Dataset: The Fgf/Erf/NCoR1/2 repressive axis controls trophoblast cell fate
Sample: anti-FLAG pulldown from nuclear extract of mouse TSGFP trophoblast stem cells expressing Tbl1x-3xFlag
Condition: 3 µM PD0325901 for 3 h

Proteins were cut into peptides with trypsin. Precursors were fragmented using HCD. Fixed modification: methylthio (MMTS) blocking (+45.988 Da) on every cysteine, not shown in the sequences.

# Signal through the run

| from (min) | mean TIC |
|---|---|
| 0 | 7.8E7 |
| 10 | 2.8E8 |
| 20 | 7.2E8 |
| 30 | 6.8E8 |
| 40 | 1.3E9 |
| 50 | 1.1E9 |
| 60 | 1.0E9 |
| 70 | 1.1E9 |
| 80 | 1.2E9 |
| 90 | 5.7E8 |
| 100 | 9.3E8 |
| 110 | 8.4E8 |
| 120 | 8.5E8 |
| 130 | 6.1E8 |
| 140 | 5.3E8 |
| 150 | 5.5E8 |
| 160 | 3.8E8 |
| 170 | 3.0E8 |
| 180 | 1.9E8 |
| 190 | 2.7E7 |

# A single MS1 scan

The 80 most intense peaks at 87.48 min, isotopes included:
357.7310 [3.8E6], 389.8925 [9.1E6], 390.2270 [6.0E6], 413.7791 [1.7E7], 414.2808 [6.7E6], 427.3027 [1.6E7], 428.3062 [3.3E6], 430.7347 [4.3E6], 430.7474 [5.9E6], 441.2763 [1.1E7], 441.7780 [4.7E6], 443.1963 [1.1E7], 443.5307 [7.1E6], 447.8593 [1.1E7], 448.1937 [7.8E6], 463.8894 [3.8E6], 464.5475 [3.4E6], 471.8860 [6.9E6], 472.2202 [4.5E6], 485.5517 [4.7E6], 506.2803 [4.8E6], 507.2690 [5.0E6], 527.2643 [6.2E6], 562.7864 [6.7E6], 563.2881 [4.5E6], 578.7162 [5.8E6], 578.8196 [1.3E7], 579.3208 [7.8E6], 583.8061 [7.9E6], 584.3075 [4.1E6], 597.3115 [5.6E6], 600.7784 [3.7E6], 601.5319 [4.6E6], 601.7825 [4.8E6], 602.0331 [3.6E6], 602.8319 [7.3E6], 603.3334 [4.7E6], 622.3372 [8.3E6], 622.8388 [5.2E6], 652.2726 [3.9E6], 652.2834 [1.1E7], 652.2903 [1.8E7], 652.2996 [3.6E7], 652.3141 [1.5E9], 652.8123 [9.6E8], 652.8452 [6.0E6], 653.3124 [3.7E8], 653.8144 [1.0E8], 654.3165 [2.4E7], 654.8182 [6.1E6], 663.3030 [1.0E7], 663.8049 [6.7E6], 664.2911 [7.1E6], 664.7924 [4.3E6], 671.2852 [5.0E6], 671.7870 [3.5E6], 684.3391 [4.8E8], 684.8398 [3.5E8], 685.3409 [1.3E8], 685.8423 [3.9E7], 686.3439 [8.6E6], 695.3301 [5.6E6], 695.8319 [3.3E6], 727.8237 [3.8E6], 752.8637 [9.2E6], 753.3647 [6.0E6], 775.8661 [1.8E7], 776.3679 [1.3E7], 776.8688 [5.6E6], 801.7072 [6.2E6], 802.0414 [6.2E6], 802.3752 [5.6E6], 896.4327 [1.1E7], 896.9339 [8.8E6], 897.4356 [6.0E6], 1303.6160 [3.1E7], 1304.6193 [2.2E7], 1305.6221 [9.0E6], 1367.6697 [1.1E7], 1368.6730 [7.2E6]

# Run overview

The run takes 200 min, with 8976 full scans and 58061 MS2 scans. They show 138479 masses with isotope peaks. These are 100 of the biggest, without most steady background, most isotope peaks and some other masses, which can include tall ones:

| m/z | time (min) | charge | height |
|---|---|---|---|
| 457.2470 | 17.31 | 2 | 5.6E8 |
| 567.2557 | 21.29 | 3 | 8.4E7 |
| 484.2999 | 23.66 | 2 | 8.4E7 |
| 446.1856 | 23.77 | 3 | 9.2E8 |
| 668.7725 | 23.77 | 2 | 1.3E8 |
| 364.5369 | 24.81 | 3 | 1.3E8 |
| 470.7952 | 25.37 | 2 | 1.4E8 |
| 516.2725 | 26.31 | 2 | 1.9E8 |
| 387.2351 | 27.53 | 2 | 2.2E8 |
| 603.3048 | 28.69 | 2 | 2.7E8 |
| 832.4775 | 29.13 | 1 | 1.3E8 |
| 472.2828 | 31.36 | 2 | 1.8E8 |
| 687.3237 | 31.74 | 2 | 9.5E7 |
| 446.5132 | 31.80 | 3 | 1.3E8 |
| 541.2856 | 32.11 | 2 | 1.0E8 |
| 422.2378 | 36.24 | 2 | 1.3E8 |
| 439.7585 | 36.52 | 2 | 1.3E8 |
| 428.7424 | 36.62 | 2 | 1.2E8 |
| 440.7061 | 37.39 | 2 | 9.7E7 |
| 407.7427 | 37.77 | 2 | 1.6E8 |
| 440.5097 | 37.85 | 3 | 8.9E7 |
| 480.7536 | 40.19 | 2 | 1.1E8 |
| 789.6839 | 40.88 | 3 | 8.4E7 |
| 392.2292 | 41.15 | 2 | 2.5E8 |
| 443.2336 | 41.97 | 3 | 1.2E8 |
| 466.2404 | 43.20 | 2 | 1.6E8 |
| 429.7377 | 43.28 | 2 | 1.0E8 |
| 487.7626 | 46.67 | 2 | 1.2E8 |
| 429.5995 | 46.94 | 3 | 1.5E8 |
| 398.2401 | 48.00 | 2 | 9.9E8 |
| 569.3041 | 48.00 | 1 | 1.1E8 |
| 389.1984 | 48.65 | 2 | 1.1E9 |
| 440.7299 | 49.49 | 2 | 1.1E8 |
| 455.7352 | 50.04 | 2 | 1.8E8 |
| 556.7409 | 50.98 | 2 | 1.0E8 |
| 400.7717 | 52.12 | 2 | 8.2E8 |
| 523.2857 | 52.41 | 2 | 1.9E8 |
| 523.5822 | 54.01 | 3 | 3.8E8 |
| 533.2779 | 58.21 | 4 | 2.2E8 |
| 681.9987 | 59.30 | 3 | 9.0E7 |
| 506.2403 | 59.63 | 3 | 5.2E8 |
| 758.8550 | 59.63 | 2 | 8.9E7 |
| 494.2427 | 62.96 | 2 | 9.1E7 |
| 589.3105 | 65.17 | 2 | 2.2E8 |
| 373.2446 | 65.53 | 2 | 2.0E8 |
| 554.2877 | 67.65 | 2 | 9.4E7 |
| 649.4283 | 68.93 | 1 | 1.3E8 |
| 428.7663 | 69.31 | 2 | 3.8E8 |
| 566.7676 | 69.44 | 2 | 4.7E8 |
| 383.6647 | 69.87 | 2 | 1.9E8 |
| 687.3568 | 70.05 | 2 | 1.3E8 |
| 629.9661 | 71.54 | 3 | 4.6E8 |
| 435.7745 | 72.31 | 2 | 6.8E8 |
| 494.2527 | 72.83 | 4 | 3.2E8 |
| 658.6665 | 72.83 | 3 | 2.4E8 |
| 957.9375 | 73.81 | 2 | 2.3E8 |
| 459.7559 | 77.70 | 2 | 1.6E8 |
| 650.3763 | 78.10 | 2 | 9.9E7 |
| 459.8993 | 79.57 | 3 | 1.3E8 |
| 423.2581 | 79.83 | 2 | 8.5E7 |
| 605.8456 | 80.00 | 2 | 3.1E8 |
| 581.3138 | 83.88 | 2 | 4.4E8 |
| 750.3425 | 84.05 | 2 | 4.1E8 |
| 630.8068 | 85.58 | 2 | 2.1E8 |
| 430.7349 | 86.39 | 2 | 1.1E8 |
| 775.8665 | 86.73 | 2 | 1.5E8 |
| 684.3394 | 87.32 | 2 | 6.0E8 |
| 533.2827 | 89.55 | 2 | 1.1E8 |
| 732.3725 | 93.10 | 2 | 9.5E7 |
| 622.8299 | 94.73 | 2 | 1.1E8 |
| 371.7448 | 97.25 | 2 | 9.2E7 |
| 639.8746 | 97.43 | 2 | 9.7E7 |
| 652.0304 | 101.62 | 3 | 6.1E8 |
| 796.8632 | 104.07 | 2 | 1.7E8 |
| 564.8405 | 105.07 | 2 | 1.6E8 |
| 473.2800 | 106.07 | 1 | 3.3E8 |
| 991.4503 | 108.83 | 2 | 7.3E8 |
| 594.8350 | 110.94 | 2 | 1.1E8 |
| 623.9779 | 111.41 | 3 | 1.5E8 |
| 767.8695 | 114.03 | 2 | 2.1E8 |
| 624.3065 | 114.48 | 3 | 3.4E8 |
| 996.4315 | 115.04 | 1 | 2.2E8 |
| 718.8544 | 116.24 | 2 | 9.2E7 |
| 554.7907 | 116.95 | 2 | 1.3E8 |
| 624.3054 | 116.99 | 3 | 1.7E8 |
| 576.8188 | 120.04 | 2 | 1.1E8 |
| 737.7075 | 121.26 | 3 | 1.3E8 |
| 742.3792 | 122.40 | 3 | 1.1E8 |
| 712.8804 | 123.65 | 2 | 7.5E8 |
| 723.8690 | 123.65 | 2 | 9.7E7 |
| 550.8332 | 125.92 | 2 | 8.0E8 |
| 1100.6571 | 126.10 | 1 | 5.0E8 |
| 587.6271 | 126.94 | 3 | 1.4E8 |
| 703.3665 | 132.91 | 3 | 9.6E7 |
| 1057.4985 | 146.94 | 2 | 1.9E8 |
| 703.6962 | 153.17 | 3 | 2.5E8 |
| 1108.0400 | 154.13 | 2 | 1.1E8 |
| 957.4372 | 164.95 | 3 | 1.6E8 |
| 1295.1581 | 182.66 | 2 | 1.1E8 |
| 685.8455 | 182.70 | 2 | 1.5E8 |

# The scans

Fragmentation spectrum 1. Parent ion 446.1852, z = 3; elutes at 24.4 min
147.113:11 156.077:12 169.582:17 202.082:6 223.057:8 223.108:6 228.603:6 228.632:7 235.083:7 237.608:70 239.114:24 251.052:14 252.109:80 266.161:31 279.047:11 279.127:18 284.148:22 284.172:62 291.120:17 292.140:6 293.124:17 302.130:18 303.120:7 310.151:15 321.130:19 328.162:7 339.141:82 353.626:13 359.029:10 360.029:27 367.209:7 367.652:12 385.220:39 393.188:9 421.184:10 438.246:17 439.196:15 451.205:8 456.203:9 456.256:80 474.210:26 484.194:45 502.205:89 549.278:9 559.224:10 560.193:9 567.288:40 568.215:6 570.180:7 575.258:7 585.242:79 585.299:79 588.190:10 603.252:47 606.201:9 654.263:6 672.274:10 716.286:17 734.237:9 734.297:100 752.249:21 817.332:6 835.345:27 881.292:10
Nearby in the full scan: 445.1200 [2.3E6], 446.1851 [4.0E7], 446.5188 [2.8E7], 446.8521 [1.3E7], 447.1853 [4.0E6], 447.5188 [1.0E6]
Peptide: HNSYTCEATHK
Confidence: 99%
From: IgE L chain kappa (A0A0D5ZY64)
Peak labels: 147.113: y1 | 284.172: y2 | 385.220: y3 | 456.256: y4 | 228.632: y4^2 | 585.299: y5 | 734.297: y6 | 367.652: y6^2 | 835.345: y7 | 252.109: b2 | 339.141: b3 | 502.205: b4 | 603.252: b5 | 302.130: b5^2 | 752.249: b6 | 881.292: b7 | 266.161: y2-H2O | 367.209: y3-H2O | 438.246: y4-H2O | 567.288: y5-H2O | 284.148: y5-H2O^2 | 716.286: y6-H2O | 817.332: y7-H2O | 235.083: b2-NH3 | 321.130: b3-H2O | 484.194: b4-H2O | 585.242: b5-H2O | 293.124: b5-H2O^2 | 734.237: b6-H2O | 474.210: a4 | 575.258: a5 | 202.082: internal-NS | 223.057: internal-TC-CO | 239.114: internal-TH | 251.052: internal-TC | 279.047: internal-CE | 292.140: internal-ATH-H2O | 310.151: internal-ATH | 439.196: internal-EATH

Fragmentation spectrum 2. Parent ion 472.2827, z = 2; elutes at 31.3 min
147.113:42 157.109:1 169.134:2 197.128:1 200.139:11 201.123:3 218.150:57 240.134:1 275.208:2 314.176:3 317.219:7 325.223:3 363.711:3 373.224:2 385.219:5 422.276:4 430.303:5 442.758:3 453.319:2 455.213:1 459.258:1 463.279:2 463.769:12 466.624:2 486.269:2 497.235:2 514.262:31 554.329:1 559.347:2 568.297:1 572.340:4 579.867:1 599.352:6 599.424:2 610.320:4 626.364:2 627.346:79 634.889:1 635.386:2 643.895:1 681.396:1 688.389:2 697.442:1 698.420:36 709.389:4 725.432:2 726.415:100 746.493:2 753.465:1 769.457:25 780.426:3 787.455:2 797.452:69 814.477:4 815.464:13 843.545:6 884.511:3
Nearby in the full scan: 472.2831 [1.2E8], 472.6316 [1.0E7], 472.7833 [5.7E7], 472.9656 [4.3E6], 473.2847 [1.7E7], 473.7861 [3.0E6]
Peptide: RVEELVAK
Confidence: 99%
From: Arginine and glutamate-rich protein 1 (Arglu1, Q3UL36)
Peak labels: 147.113: y1 | 218.150: y2 | 317.219: y3 | 430.303: y4 | 559.347: y5 | 688.389: y6 | 787.455: y7 | 385.219: b3 | 514.262: b4 | 627.346: b5 | 314.176: b5^2 | 726.415: b6 | 363.711: b6^2 | 797.452: b7 | 200.139: y2-H2O | 201.123: y2-NH3 | 497.235: b4-NH3 | 610.320: b5-NH3 | 709.389: b6-NH3 | 780.426: b7-NH3 | 486.269: a4 | 599.352: a5 | 698.420: a6 | 769.457: a7 | 463.279: precursor-H2O^2 | 463.769: precursor-NH3^2
Likely interfering peptide: KQTTLPFKPVKK, charge 3, m/z 472.30; its peaks: 275.208: y2 | 459.258: b4 | 572.340: b5 | 599.424: y5 | 746.493: y6 | 843.545: y7

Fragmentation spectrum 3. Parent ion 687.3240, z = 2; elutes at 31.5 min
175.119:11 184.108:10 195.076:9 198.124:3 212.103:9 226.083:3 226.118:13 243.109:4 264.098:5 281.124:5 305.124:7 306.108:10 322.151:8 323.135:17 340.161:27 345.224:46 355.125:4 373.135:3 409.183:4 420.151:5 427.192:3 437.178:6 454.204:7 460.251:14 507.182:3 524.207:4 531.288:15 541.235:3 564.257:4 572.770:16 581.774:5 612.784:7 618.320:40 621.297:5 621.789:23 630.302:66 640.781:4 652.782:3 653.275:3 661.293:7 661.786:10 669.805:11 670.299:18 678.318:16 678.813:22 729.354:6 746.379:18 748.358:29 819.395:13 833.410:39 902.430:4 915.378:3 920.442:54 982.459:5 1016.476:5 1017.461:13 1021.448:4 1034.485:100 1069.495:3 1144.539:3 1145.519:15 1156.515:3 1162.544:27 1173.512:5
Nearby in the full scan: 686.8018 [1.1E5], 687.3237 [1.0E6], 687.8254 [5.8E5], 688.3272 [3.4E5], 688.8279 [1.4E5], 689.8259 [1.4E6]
Peptide: NPQNSSQSADGLR
Confidence: 99%
From: Splicing factor U2AF 35 kDa subunit (U2af1, Q9D883)
Peak labels: 175.119: y1 | 345.224: y3 | 460.251: y4 | 531.288: y5 | 618.320: y6 | 746.379: y7 | 833.410: y8 | 920.442: y9 | 1034.485: y10 | 1162.544: y11 | 581.774: y11^2 | 630.302: y12^2 | 212.103: b2 | 340.161: b3 | 454.204: b4 | 541.235: b5 | 729.354: y7-NH3 | 902.430: y9-H2O | 1016.476: y10-H2O | 1017.461: y10-NH3 | 1144.539: y11-H2O | 1145.519: y11-NH3 | 572.770: y11-H2O^2 | 621.297: y12-H2O^2 | 621.789: y12-NH3^2 | 195.076: b2-NH3 | 322.151: b3-H2O | 323.135: b3-NH3 | 437.178: b4-NH3 | 524.207: b5-NH3 | 184.108: a2 | 678.318: precursor-H2O^2 | 678.813: precursor-NH3^2 | 198.124: internal-PQ-CO | 226.118: internal-PQ | 243.109: internal-QN | 427.192: internal-PQNS

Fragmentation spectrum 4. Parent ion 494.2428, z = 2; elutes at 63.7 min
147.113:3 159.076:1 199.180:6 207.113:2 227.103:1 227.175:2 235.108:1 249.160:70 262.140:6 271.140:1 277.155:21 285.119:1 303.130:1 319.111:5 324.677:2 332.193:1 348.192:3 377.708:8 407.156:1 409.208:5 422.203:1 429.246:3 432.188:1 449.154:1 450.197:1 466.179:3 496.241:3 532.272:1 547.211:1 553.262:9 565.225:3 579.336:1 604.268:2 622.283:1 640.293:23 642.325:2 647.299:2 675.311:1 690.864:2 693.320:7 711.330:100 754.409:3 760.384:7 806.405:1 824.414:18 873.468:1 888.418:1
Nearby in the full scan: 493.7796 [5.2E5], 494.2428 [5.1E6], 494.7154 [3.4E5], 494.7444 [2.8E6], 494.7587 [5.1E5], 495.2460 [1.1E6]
Peptide: YLASGSFDK
Confidence: 99%
From: F-box-like/WD repeat-containing protein TBL1X (Tbl1x, Q9QXE7) (or a close relative)
Peak labels: 147.113: y1 | 262.140: y2 | 409.208: y3 | 496.241: y4 | 553.262: y5 | 640.293: y6 | 711.330: y7 | 824.414: y8 | 277.155: b2 | 348.192: b3 | 622.283: y6-H2O | 693.320: y7-H2O | 806.405: y8-H2O | 249.160: a2 | 159.076: internal-AS | 207.113: internal-SF-CO | 235.108: internal-SF | 303.130: internal-ASGS | 407.156: internal-GSFD

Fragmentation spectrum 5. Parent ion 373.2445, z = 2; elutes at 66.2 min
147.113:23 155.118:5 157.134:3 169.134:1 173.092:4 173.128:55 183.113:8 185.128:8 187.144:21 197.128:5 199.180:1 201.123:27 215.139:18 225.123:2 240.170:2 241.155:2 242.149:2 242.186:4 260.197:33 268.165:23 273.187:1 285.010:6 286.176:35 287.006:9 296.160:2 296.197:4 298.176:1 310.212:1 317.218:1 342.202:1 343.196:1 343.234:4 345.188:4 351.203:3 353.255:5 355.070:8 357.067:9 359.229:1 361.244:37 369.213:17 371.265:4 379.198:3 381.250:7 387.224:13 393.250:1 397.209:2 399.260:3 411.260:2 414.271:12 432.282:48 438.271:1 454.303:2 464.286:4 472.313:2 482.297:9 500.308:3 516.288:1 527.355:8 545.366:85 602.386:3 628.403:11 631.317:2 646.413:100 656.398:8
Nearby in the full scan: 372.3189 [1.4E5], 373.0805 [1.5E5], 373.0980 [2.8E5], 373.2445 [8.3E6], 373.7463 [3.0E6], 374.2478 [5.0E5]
Peptide: VTLATLK
Confidence: 99%
From: Nucleophosmin (Npm1, Q61937)
Peak labels: 147.113: y1 | 260.197: y2 | 361.244: y3 | 432.282: y4 | 545.366: y5 | 273.187: y5^2 | 646.413: y6 | 201.123: b2 | 242.186: y2-H2O | 343.234: y3-H2O | 414.271: y4-H2O | 527.355: y5-H2O | 628.403: y6-H2O | 183.113: b2-H2O | 296.197: b3-H2O | 173.128: a2 | 157.134: internal-LA-CO | 173.092: internal-AT | 185.128: internal-LA | 187.144: internal-TL-CO | 197.128: internal-TL-H2O | 215.139: internal-TL | 268.165: internal-TLA-H2O | 286.176: internal-TLA | 387.224: internal-TLAT | 399.260: internal-LATL

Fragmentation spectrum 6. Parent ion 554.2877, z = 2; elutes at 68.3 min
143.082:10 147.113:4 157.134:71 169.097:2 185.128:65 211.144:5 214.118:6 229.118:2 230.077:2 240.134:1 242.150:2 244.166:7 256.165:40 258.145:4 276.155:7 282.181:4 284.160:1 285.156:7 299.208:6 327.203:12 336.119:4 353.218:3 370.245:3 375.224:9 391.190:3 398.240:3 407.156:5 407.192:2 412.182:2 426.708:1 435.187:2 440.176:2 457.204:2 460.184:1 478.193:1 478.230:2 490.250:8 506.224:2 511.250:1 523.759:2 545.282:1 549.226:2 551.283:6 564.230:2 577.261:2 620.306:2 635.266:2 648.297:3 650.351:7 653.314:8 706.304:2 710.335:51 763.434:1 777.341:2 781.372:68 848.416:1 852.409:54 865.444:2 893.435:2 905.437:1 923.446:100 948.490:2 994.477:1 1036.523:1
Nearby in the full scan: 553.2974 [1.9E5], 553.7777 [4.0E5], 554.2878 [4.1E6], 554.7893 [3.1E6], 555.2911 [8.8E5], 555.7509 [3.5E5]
Peptide: ALAAAGYDVEK
Confidence: 99%
From: Histone H1.2 (H1-2, P15864) (or a close relative)
Peak labels: 147.113: y1 | 276.155: y2 | 375.224: y3 | 490.250: y4 | 653.314: y5 | 710.335: y6 | 781.372: y7 | 391.190: y7^2 | 852.409: y8 | 426.708: y8^2 | 923.446: y9 | 1036.523: y10 | 185.128: b2 | 256.165: b3 | 327.203: b4 | 398.240: b5 | 258.145: y2-H2O | 905.437: y9-H2O | 157.134: a2 | 299.208: a4 | 370.245: a5 | 545.282: precursor-H2O^2 | 143.082: internal-AA | 214.118: internal-AAA | 229.118: internal-VE | 336.119: internal-GYD | 407.156: internal-AGYD | 435.187: internal-GYDV

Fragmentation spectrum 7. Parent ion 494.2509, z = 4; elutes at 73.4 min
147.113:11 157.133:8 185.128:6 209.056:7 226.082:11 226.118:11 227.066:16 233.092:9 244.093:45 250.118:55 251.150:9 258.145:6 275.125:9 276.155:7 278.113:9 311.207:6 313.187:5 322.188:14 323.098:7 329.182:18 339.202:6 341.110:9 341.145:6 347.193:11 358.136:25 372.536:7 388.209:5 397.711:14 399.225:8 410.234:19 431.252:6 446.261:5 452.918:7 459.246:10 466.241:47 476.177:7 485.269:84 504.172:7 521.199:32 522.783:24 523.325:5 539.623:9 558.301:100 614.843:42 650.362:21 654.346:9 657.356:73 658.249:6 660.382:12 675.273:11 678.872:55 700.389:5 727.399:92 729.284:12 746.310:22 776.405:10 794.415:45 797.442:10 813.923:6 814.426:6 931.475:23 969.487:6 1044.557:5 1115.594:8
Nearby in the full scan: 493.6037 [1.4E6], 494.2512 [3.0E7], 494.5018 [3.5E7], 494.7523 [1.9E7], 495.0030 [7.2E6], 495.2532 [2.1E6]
Peptide: DQNYPGAIAIHHPNVAEK
Confidence: 99%
From: Protease 1 (P15636, Achromobacter lyticus), a common contaminant
Peak labels: 147.113: y1 | 276.155: y2 | 347.193: y3 | 446.261: y4 | 657.356: y6 | 329.182: y6^2 | 794.415: y7 | 397.711: y7^2 | 931.475: y8 | 466.241: y8^2 | 1044.557: y9 | 522.783: y9^2 | 1115.594: y10 | 558.301: y10^2 | 372.536: y10^3 | 614.843: y11^2 | 410.234: y11^3 | 650.362: y12^2 | 678.872: y13^2 | 452.918: y13^3 | 727.399: y14^2 | 485.269: y14^3 | 539.623: y15^3 | 244.093: b2 | 358.136: b3 | 521.199: b4 | 675.273: b6 | 746.310: b7 | 258.145: y2-H2O | 776.405: y7-H2O | 226.082: b2-H2O | 227.066: b2-NH3 | 341.110: b3-NH3 | 504.172: b4-NH3 | 658.249: b6-NH3 | 729.284: b7-NH3 | 157.133: internal-AI-CO | 185.128: internal-AI | 226.118: internal-PGA | 250.118: internal-NY-CO | 251.150: internal-IH | 275.125: internal-HH | 278.113: internal-NY | 313.187: internal-GAIA | 322.188: internal-AIH | 339.202: internal-PGAI | 388.209: internal-IHH | 459.246: internal-AIHH | 523.325: internal-PGAIAI

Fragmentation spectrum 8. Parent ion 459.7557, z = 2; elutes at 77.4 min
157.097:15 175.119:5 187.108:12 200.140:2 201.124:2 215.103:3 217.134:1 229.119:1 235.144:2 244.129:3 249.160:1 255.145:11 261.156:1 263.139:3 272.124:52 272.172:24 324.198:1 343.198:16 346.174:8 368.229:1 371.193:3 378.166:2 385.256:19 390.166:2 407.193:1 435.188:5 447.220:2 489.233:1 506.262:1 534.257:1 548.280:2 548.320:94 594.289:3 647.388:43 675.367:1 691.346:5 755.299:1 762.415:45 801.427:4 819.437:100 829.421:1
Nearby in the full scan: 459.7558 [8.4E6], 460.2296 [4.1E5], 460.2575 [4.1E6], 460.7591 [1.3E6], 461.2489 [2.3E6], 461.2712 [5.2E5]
Peptide: VGDVYIPR
Confidence: 99%
From: Serine/arginine-rich splicing factor 2 (Srsf2, Q62093)
Peak labels: 175.119: y1 | 272.172: y2 | 385.256: y3 | 548.320: y4 | 647.388: y5 | 324.198: y5^2 | 762.415: y6 | 819.437: y7 | 157.097: b2 | 272.124: b3 | 371.193: b4 | 534.257: b5 | 255.145: y2-NH3 | 368.229: y3-NH3 | 801.427: y7-H2O | 244.129: a3 | 343.198: a4 | 506.262: a5 | 187.108: internal-DV-CO | 215.103: internal-DV | 235.144: internal-VY-CO | 263.139: internal-VY | 378.166: internal-DVY | 435.188: internal-GDVY

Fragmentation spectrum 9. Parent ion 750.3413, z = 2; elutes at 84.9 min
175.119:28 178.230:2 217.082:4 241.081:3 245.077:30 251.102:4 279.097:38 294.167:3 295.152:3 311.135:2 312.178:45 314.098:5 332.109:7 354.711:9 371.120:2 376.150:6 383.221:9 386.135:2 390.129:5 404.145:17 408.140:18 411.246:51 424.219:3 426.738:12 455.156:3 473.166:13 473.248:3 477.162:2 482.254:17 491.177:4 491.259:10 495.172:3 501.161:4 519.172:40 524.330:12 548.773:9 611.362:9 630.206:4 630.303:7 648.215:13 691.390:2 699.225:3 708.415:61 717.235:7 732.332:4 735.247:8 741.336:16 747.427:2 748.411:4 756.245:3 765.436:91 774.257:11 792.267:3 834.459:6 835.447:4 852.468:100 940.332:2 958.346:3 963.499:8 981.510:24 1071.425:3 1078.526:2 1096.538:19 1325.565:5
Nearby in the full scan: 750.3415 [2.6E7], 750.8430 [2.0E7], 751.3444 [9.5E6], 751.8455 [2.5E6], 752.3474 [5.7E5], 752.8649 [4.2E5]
Peptide: [-17.0265]-QEYDESGPSIVHR
Confidence: 99%
From: Actin, cytoplasmic 2 (Actg1, P63260) (or a close relative)
Peak labels: 175.119: y1 | 312.178: y2 | 411.246: y3 | 524.330: y4 | 611.362: y5 | 708.415: y6 | 354.711: y6^2 | 765.436: y7 | 383.221: y7^2 | 852.468: y8 | 426.738: y8^2 | 981.510: y9 | 491.259: y9^2 | 1096.538: y10 | 548.773: y10^2 | 630.303: y11^2 | 241.081: b2 | 404.145: b3 | 519.172: b4 | 648.215: b5 | 735.247: b6 | 792.267: b7 | 1325.565: b12 | 294.167: y2-H2O | 295.152: y2-NH3 | 691.390: y6-NH3 | 747.427: y7-H2O | 748.411: y7-NH3 | 834.459: y8-H2O | 835.447: y8-NH3 | 963.499: y9-H2O | 482.254: y9-H2O^2 | 1078.526: y10-H2O | 386.135: b3-H2O | 501.161: b4-H2O | 630.206: b5-H2O | 717.235: b6-H2O | 774.257: b7-H2O | 958.346: b9-H2O | 1071.425: b10-H2O | 376.150: a3 | 491.177: a4 | 741.336: precursor-H2O^2 | 217.082: internal-ES | 245.077: internal-DE | 251.102: internal-YD-CO | 279.097: internal-YD | 314.098: internal-DES-H2O | 332.109: internal-DES | 390.129: internal-EYD-H2O | 408.140: internal-EYD | 495.172: internal-YDES

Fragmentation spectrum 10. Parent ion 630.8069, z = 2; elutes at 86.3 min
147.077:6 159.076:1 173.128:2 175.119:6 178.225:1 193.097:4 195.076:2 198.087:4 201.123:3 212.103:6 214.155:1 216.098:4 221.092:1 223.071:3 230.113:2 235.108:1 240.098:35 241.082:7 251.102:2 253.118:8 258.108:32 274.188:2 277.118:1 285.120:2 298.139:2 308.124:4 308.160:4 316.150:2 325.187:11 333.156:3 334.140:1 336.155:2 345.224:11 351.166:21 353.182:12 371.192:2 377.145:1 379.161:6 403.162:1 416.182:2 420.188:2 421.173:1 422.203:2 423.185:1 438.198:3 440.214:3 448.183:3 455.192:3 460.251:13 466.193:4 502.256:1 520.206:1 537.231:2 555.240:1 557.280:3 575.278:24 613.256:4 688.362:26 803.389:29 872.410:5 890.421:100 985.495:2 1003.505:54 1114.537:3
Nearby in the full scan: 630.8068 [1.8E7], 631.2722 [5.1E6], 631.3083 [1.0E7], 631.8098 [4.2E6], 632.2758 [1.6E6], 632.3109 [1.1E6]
Peptide: EQISDIDDAVR
Confidence: 99%
From: Activated RNA polymerase II transcriptional coactivator p15 (Sub1, P11031)
Peak labels: 175.119: y1 | 274.188: y2 | 345.224: y3 | 460.251: y4 | 575.278: y5 | 688.362: y6 | 803.389: y7 | 890.421: y8 | 1003.505: y9 | 502.256: y9^2 | 258.108: b2 | 371.192: b3 | 872.410: y8-H2O | 985.495: y9-H2O | 1114.537: y10-NH3 | 557.280: y10-H2O^2 | 240.098: b2-H2O | 241.082: b2-NH3 | 353.182: b3-H2O | 440.214: b4-H2O | 555.240: b5-H2O | 230.113: a2 | 173.128: internal-IS-CO | 201.123: internal-IS | 298.139: internal-ISD-H2O | 316.150: internal-ISD

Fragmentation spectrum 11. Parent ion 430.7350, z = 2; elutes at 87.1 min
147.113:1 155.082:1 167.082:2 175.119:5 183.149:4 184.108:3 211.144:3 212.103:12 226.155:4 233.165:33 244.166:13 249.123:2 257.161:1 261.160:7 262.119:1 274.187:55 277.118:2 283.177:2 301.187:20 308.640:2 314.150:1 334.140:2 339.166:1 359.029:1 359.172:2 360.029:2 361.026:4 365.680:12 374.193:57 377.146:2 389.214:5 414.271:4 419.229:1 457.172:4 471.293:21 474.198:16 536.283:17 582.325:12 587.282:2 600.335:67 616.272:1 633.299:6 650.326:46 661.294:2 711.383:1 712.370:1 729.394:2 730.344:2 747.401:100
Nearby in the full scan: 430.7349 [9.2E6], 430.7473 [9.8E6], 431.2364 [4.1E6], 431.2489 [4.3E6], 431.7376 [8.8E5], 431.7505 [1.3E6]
Peptide: IPNFDVR
Confidence: 99%
From: DNA topoisomerase 2-alpha (Top2a, Q01320)
Peak labels: 175.119: y1 | 274.187: y2 | 389.214: y3 | 536.283: y4 | 650.326: y5 | 374.193: y6^2 | 211.144: b2 | 587.282: b5 | 257.161: y2-NH3 | 633.299: y5-NH3 | 365.680: y6-NH3^2 | 183.149: a2 | 359.172: internal-PNF | 377.146: internal-NFD | 474.198: internal-PNFD
Likely interfering peptide: IFEGLGPK, charge 2, m/z 430.75; its peaks: 147.113: y1 | 244.166: y2 | 261.160: b2 | 301.187: y3 | 414.271: y4 | 471.293: y5 | 600.335: y6 | 747.401: y7

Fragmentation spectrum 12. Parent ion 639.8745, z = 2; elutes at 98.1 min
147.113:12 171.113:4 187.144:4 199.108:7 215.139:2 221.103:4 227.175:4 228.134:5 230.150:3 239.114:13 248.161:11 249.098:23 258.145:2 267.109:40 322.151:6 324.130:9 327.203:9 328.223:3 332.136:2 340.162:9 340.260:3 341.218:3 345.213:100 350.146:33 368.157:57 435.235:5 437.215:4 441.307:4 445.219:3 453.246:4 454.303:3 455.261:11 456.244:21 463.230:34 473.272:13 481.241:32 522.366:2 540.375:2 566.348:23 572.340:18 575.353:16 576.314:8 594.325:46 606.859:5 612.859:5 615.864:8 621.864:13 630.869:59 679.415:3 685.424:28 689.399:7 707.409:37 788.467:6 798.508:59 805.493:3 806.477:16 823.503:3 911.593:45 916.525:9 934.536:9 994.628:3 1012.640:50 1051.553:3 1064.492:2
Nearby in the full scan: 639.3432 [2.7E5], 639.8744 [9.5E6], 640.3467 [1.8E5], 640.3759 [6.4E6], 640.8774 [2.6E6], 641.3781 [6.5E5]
Peptide: [+42.0106]-SHTILLVQPTK
Confidence: 99%
From: Enhancer of rudimentary homolog (Erh, P84089)
Peak labels: 147.113: y1 | 248.161: y2 | 345.213: y3 | 473.272: y4 | 572.340: y5 | 685.424: y6 | 798.508: y7 | 911.593: y8 | 1012.640: y9 | 575.353: y10^2 | 267.109: b2 | 368.157: b3 | 481.241: b4 | 594.325: b5 | 707.409: b6 | 806.477: b7 | 934.536: b8 | 230.150: y2-H2O | 327.203: y3-H2O | 455.261: y4-H2O | 456.244: y4-NH3 | 994.628: y9-H2O | 566.348: y10-H2O^2 | 249.098: b2-H2O | 350.146: b3-H2O | 463.230: b4-H2O | 576.314: b5-H2O | 689.399: b6-H2O | 788.467: b7-H2O | 916.525: b8-H2O | 239.114: a2 | 340.162: a3 | 453.246: a4 | 679.415: a6 | 630.869: precursor-H2O^2 | 171.113: internal-PT-CO | 187.144: internal-TI-CO | 199.108: internal-PT | 215.139: internal-TI | 227.175: internal-IL | 228.134: internal-VQ | 328.223: internal-TIL | 340.260: internal-ILL | 341.218: internal-LVQ | 441.307: internal-TILL | 454.303: internal-LLVQ

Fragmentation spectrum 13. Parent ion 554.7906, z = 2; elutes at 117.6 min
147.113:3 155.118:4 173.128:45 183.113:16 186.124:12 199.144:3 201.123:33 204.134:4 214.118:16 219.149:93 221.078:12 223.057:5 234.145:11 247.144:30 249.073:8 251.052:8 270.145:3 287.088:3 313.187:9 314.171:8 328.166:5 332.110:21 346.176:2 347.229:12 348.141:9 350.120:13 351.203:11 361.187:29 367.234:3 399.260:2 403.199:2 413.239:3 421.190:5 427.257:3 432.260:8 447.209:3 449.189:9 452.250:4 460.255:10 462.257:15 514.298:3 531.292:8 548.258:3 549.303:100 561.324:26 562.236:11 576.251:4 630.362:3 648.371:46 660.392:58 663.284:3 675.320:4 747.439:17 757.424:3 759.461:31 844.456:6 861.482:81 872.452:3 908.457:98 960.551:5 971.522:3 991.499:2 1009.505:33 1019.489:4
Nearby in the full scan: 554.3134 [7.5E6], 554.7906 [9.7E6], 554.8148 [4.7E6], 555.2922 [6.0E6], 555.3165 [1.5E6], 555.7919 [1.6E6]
Peptide: VTCVVVDISK
Confidence: 99%
From: Ig gamma-1 chain C region secreted form (Ighg1, P01868)
Peak labels: 147.113: y1 | 234.145: y2 | 347.229: y3 | 462.257: y4 | 561.324: y5 | 660.392: y6 | 759.461: y7 | 908.457: y8 | 1009.505: y9 | 201.123: b2 | 350.120: b3 | 449.189: b4 | 548.258: b5 | 991.499: y9-H2O | 183.113: b2-H2O | 332.110: b3-H2O | 173.128: a2 | 421.190: a4 | 199.144: internal-VV | 221.078: internal-CV-CO | 223.057: internal-TC-CO | 249.073: internal-CV | 251.052: internal-TC | 314.171: internal-VVD | 348.141: internal-CVV | 413.239: internal-VVVD | 427.257: internal-VVDI | 447.209: internal-CVVV

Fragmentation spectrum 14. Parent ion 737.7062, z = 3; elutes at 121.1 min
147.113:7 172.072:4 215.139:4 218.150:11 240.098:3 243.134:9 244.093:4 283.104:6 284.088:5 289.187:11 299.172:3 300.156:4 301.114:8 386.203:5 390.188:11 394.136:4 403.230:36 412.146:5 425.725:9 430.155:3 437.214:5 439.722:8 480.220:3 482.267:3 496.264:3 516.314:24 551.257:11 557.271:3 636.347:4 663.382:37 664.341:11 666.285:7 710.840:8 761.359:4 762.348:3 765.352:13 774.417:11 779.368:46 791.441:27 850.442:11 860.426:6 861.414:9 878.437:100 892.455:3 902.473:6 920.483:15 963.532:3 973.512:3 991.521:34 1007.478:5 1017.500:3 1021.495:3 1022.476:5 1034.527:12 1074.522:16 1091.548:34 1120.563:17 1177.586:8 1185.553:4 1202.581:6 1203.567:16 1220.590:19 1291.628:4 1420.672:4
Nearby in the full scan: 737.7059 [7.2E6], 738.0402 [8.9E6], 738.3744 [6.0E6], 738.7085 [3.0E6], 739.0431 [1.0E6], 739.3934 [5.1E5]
Peptide: LGEHNIDVLEGNEQFINAAK
Confidence: 99%
From: Trypsin (P00761, Sus scrofa), a common contaminant
Peak labels: 147.113: y1 | 218.150: y2 | 289.187: y3 | 403.230: y4 | 516.314: y5 | 663.382: y6 | 791.441: y7 | 920.483: y8 | 1034.527: y9 | 1091.548: y10 | 1220.590: y11 | 300.156: b3 | 437.214: b4 | 551.257: b5 | 664.341: b6 | 779.368: b7 | 390.188: b7^2 | 878.437: b8 | 439.722: b8^2 | 991.521: b9 | 496.264: b9^2 | 1120.563: b10 | 1177.586: b11 | 1291.628: b12 | 1420.672: b13 | 710.840: b13^2 | 386.203: y4-NH3 | 774.417: y7-NH3 | 902.473: y8-H2O | 1017.500: y9-NH3 | 1074.522: y10-NH3 | 1202.581: y11-H2O | 1203.567: y11-NH3 | 761.359: b7-H2O | 762.348: b7-NH3 | 860.426: b8-H2O | 861.414: b8-NH3 | 973.512: b9-H2O | 636.347: a6 | 850.442: a8 | 963.532: a9 | 172.072: internal-GN | 215.139: internal-LE-CO | 243.134: internal-LE | 244.093: internal-NE | 283.104: internal-EGN-H2O | 299.172: internal-INA | 301.114: internal-EGN | 430.155: internal-EGNE | 480.220: internal-HNID

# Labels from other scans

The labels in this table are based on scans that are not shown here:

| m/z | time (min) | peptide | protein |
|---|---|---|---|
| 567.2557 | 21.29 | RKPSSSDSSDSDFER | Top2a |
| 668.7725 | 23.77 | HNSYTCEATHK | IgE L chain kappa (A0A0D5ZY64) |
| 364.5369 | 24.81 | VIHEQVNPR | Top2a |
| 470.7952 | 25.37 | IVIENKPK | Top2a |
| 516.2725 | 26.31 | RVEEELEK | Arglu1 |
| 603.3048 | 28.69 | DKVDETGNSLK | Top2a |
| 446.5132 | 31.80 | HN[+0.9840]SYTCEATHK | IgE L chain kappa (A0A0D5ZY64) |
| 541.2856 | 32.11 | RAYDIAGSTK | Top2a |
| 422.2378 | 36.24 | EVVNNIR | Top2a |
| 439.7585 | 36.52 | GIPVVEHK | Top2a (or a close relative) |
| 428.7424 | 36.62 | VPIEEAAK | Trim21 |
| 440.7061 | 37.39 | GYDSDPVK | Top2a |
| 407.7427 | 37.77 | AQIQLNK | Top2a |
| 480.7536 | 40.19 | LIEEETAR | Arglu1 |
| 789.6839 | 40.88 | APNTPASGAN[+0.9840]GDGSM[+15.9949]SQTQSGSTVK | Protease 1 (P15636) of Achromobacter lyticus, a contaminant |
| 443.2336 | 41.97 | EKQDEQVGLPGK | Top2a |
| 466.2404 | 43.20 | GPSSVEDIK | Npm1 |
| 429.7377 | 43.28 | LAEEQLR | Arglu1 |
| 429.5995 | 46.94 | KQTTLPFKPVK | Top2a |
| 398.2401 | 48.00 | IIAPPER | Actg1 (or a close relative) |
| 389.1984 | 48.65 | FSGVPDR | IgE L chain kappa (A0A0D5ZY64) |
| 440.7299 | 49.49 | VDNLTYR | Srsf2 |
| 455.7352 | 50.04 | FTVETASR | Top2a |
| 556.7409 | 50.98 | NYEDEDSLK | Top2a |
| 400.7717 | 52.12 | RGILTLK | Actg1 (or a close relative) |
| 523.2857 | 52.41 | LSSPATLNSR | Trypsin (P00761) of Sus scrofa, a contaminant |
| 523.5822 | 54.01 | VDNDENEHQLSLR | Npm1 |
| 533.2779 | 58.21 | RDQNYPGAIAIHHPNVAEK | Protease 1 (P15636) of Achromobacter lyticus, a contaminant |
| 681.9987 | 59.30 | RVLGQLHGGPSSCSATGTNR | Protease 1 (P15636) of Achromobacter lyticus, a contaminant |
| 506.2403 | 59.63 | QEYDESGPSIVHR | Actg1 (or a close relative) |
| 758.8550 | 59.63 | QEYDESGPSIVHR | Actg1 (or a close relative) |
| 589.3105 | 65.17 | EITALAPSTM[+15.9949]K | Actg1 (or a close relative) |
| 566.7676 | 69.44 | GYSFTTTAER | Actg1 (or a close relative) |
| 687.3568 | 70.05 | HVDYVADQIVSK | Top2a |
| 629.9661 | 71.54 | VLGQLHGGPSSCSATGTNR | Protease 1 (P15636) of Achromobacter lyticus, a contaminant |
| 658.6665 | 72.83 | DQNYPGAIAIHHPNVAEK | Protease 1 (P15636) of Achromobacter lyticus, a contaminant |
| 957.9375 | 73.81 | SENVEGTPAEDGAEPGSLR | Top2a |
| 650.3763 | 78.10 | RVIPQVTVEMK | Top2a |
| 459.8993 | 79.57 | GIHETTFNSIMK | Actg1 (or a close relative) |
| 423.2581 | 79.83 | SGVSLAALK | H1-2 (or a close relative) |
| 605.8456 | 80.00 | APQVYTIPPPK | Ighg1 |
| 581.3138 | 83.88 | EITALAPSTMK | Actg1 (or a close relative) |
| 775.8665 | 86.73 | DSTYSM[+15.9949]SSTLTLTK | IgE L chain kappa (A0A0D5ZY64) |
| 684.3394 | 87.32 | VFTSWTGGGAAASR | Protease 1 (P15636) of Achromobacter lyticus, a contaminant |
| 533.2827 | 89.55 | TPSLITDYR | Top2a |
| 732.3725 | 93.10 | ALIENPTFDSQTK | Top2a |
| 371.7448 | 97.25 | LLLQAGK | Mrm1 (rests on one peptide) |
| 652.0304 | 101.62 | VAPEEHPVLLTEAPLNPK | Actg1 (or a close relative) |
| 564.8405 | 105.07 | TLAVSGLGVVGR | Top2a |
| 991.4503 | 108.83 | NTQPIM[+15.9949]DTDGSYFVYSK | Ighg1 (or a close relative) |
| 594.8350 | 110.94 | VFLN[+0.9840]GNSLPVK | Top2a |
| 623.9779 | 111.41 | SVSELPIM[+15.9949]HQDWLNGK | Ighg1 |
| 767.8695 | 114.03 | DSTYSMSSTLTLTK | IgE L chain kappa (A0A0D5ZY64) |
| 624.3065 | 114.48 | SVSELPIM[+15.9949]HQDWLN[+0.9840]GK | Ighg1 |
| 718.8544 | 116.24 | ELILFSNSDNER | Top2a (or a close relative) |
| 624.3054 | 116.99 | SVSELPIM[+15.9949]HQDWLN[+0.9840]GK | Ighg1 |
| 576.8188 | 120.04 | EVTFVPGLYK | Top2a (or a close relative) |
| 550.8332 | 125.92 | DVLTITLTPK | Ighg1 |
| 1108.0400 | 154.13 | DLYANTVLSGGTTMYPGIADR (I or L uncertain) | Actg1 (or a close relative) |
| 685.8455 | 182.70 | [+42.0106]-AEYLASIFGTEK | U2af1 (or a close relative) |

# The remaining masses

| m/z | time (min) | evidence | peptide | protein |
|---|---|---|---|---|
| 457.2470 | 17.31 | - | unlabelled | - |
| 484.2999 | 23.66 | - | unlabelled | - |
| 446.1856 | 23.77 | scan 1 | HNSYTCEATHK | IgE L chain kappa (A0A0D5ZY64) |
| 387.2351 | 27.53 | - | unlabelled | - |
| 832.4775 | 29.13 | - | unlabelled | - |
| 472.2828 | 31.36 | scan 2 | RVEELVAK | Arglu1 |
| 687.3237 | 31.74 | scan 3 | NPQNSSQSADGLR | U2af1 |
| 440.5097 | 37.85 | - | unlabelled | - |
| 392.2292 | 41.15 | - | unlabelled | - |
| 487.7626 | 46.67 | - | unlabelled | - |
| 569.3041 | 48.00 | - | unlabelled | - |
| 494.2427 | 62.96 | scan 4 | YLASGSFDK | Tbl1x (or a close relative) |
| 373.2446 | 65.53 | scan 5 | VTLATLK | Npm1 |
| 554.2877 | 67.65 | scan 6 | ALAAAGYDVEK | H1-2 (or a close relative) |
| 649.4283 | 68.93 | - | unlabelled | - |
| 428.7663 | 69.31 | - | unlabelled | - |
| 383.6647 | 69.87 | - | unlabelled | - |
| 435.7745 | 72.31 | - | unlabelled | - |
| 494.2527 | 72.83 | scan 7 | DQNYPGAIAIHHPNVAEK | Protease 1 (P15636) of Achromobacter lyticus, a contaminant |
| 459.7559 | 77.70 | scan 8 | VGDVYIPR | Srsf2 |
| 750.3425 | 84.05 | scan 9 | [-17.0265]-QEYDESGPSIVHR | Actg1 (or a close relative) |
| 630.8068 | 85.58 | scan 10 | EQISDIDDAVR | Sub1 |
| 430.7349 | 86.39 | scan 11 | IPNFDVR | Top2a |
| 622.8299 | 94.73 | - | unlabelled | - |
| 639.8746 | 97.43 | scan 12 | [+42.0106]-SHTILLVQPTK | Erh |
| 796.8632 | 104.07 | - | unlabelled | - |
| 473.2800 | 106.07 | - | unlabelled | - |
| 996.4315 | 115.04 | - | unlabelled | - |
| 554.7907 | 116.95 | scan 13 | VTCVVVDISK | Ighg1 |
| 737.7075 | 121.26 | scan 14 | LGEHNIDVLEGNEQFINAAK | Trypsin (P00761) of Sus scrofa, a contaminant |
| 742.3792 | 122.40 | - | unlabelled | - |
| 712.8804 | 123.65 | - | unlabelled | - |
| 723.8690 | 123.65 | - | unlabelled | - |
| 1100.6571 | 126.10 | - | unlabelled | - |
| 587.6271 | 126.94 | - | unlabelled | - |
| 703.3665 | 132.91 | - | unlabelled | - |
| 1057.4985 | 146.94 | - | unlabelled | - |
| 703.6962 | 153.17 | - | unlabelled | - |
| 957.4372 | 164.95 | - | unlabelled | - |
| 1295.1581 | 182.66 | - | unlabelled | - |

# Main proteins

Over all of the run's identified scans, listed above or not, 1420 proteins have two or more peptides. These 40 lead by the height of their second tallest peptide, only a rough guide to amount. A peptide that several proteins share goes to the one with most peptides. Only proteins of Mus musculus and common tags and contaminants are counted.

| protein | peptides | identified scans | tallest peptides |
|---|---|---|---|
| IgE L chain kappa (A0A0D5ZY64) | 72 | 279 | 1.5E9 1.1E9 9.3E8 |
| Actin, cytoplasmic 2 (Actg1, P63260) | 96 | 590 | 1.1E9 9.9E8 8.2E8 |
| Ig gamma-1 chain C region secreted form (Ighg1, P01868) | 101 | 425 | 1.1E9 8.0E8 7.3E8 |
| Protease 1 (P15636, Achromobacter lyticus), a common contaminant | 77 | 334 | 6.0E8 4.6E8 3.2E8 |
| DNA topoisomerase 2-alpha (Top2a, Q01320) | 222 | 1070 | 2.7E8 2.3E8 1.8E8 |
| Nucleophosmin (Npm1, Q61937) | 43 | 165 | 3.8E8 2.0E8 1.6E8 |
| Trypsin (P00761, Sus scrofa), a common contaminant | 30 | 72 | 7.4E8 1.9E8 1.3E8 |
| Arginine and glutamate-rich protein 1 (Arglu1, Q3UL36) | 17 | 30 | 1.9E8 1.8E8 1.1E8 |
| Serine/arginine-rich splicing factor 2 (Srsf2, Q62093) | 14 | 65 | 1.6E8 1.1E8 5.5E7 |
| Splicing factor U2AF 35 kDa subunit (U2af1, Q9D883) | 31 | 95 | 1.5E8 9.5E7 5.5E7 |
| Histone H1.2 (H1-2, P15864) | 10 | 23 | 9.4E7 8.5E7 4.7E7 |
| F-box-like/WD repeat-containing protein TBL1X (Tbl1x, Q9QXE7) | 81 | 225 | 9.1E7 8.3E7 6.2E7 |
| Splicing factor U2AF 65 kDa subunit (U2af2, P26369) | 33 | 173 | 8.1E7 7.6E7 6.0E7 |
| Activated RNA polymerase II transcriptional coactivator p15 (Sub1, P11031) | 15 | 97 | 2.1E8 7.3E7 6.7E7 |
| E3 ubiquitin-protein ligase TRIM21 (Trim21, Q62191) | 33 | 112 | 1.2E8 7.1E7 2.5E7 |
| Zinc finger Ran-binding domain-containing protein 2 (Zranb2, Q9R020) | 21 | 88 | 7.0E7 6.8E7 6.1E7 |
| Albumin (Alb, P07724) | 71 | 168 | 7.2E7 6.5E7 6.3E7 |
| Large ribosomal subunit protein uL18 (Rpl5, P47962) | 22 | 77 | 7.2E7 5.7E7 3.0E7 |
| Large ribosomal subunit protein P2 (Rplp2, P99027) | 25 | 65 | 5.9E7 5.6E7 3.2E7 |
| Enhancer of rudimentary homolog (Erh, P84089) | 8 | 40 | 9.7E7 5.3E7 3.0E7 |
| Large ribosomal subunit protein uL2 (Rpl8, P62918) | 19 | 29 | 5.9E7 4.7E7 2.4E7 |
| Gelsolin (Gsn, P13020) | 60 | 140 | 5.7E7 4.1E7 3.4E7 |
| Beta-casein (CSN2, P02666, Bos taurus), a common contaminant | 8 | 15 | 4.5E7 4.1E7 2.6E7 |
| Tropomodulin-3 (Tmod3, Q9JHJ0) | 22 | 74 | 4.5E7 4.0E7 3.8E7 |
| Putative RNA-binding protein Luc7-like 2 (Luc7l2, Q7TNC4) | 24 | 83 | 5.7E7 3.9E7 2.3E7 |
| G protein pathway suppressor 2 (Gps2, Q921N8) | 11 | 27 | 4.8E7 3.9E7 3.0E7 |
| Thyroid hormone receptor-associated protein 3 (Thrap3, Q569Z6) | 65 | 151 | 5.3E7 3.8E7 3.7E7 |
| Large ribosomal subunit protein uL4 (Rpl4, Q9D8E6) | 33 | 75 | 4.2E7 3.7E7 3.4E7 |
| Luc7-like protein 3 (Luc7l3, Q5SUF2) | 35 | 73 | 3.7E7 3.7E7 2.7E7 |
| Large ribosomal subunit protein uL23 (Rpl23a, P62751) | 15 | 39 | 4.5E7 3.6E7 3.4E7 |
| Bcl-2-associated transcription factor 1 (Bclaf1, Q8K019) | 63 | 134 | 3.9E7 3.5E7 3.3E7 |
| Large ribosomal subunit protein uL11 (Rpl12, P35979) | 13 | 33 | 3.8E7 3.5E7 1.4E7 |
| Heat shock cognate 71 kDa protein (Hspa8, P63017) | 46 | 143 | 3.7E7 3.4E7 2.5E7 |
| Plasminogen (Plg, P20918) | 66 | 116 | 4.8E7 3.3E7 3.2E7 |
| Keratin, type I cytoskeletal 10 (KRT10, P13645, Homo sapiens), a common contaminant | 49 | 87 | 3.7E7 3.3E7 1.9E7 |
| Large ribosomal subunit protein uL3 (Rpl3, P27659) | 32 | 80 | 4.3E7 3.3E7 2.5E7 |
| Large ribosomal subunit protein eL27 (Rpl27, P61358) | 14 | 34 | 3.7E7 3.3E7 2.3E7 |
| Large ribosomal subunit protein uL24 (Rpl26, P61255) | 11 | 34 | 6.2E7 3.2E7 2.3E7 |
| Large ribosomal subunit protein eL18 (Rpl18, P35980) | 14 | 29 | 4.9E7 3.2E7 3.0E7 |
| Histone H4 (H4c1, P62806) | 11 | 19 | 3.5E7 3.2E7 2.5E7 |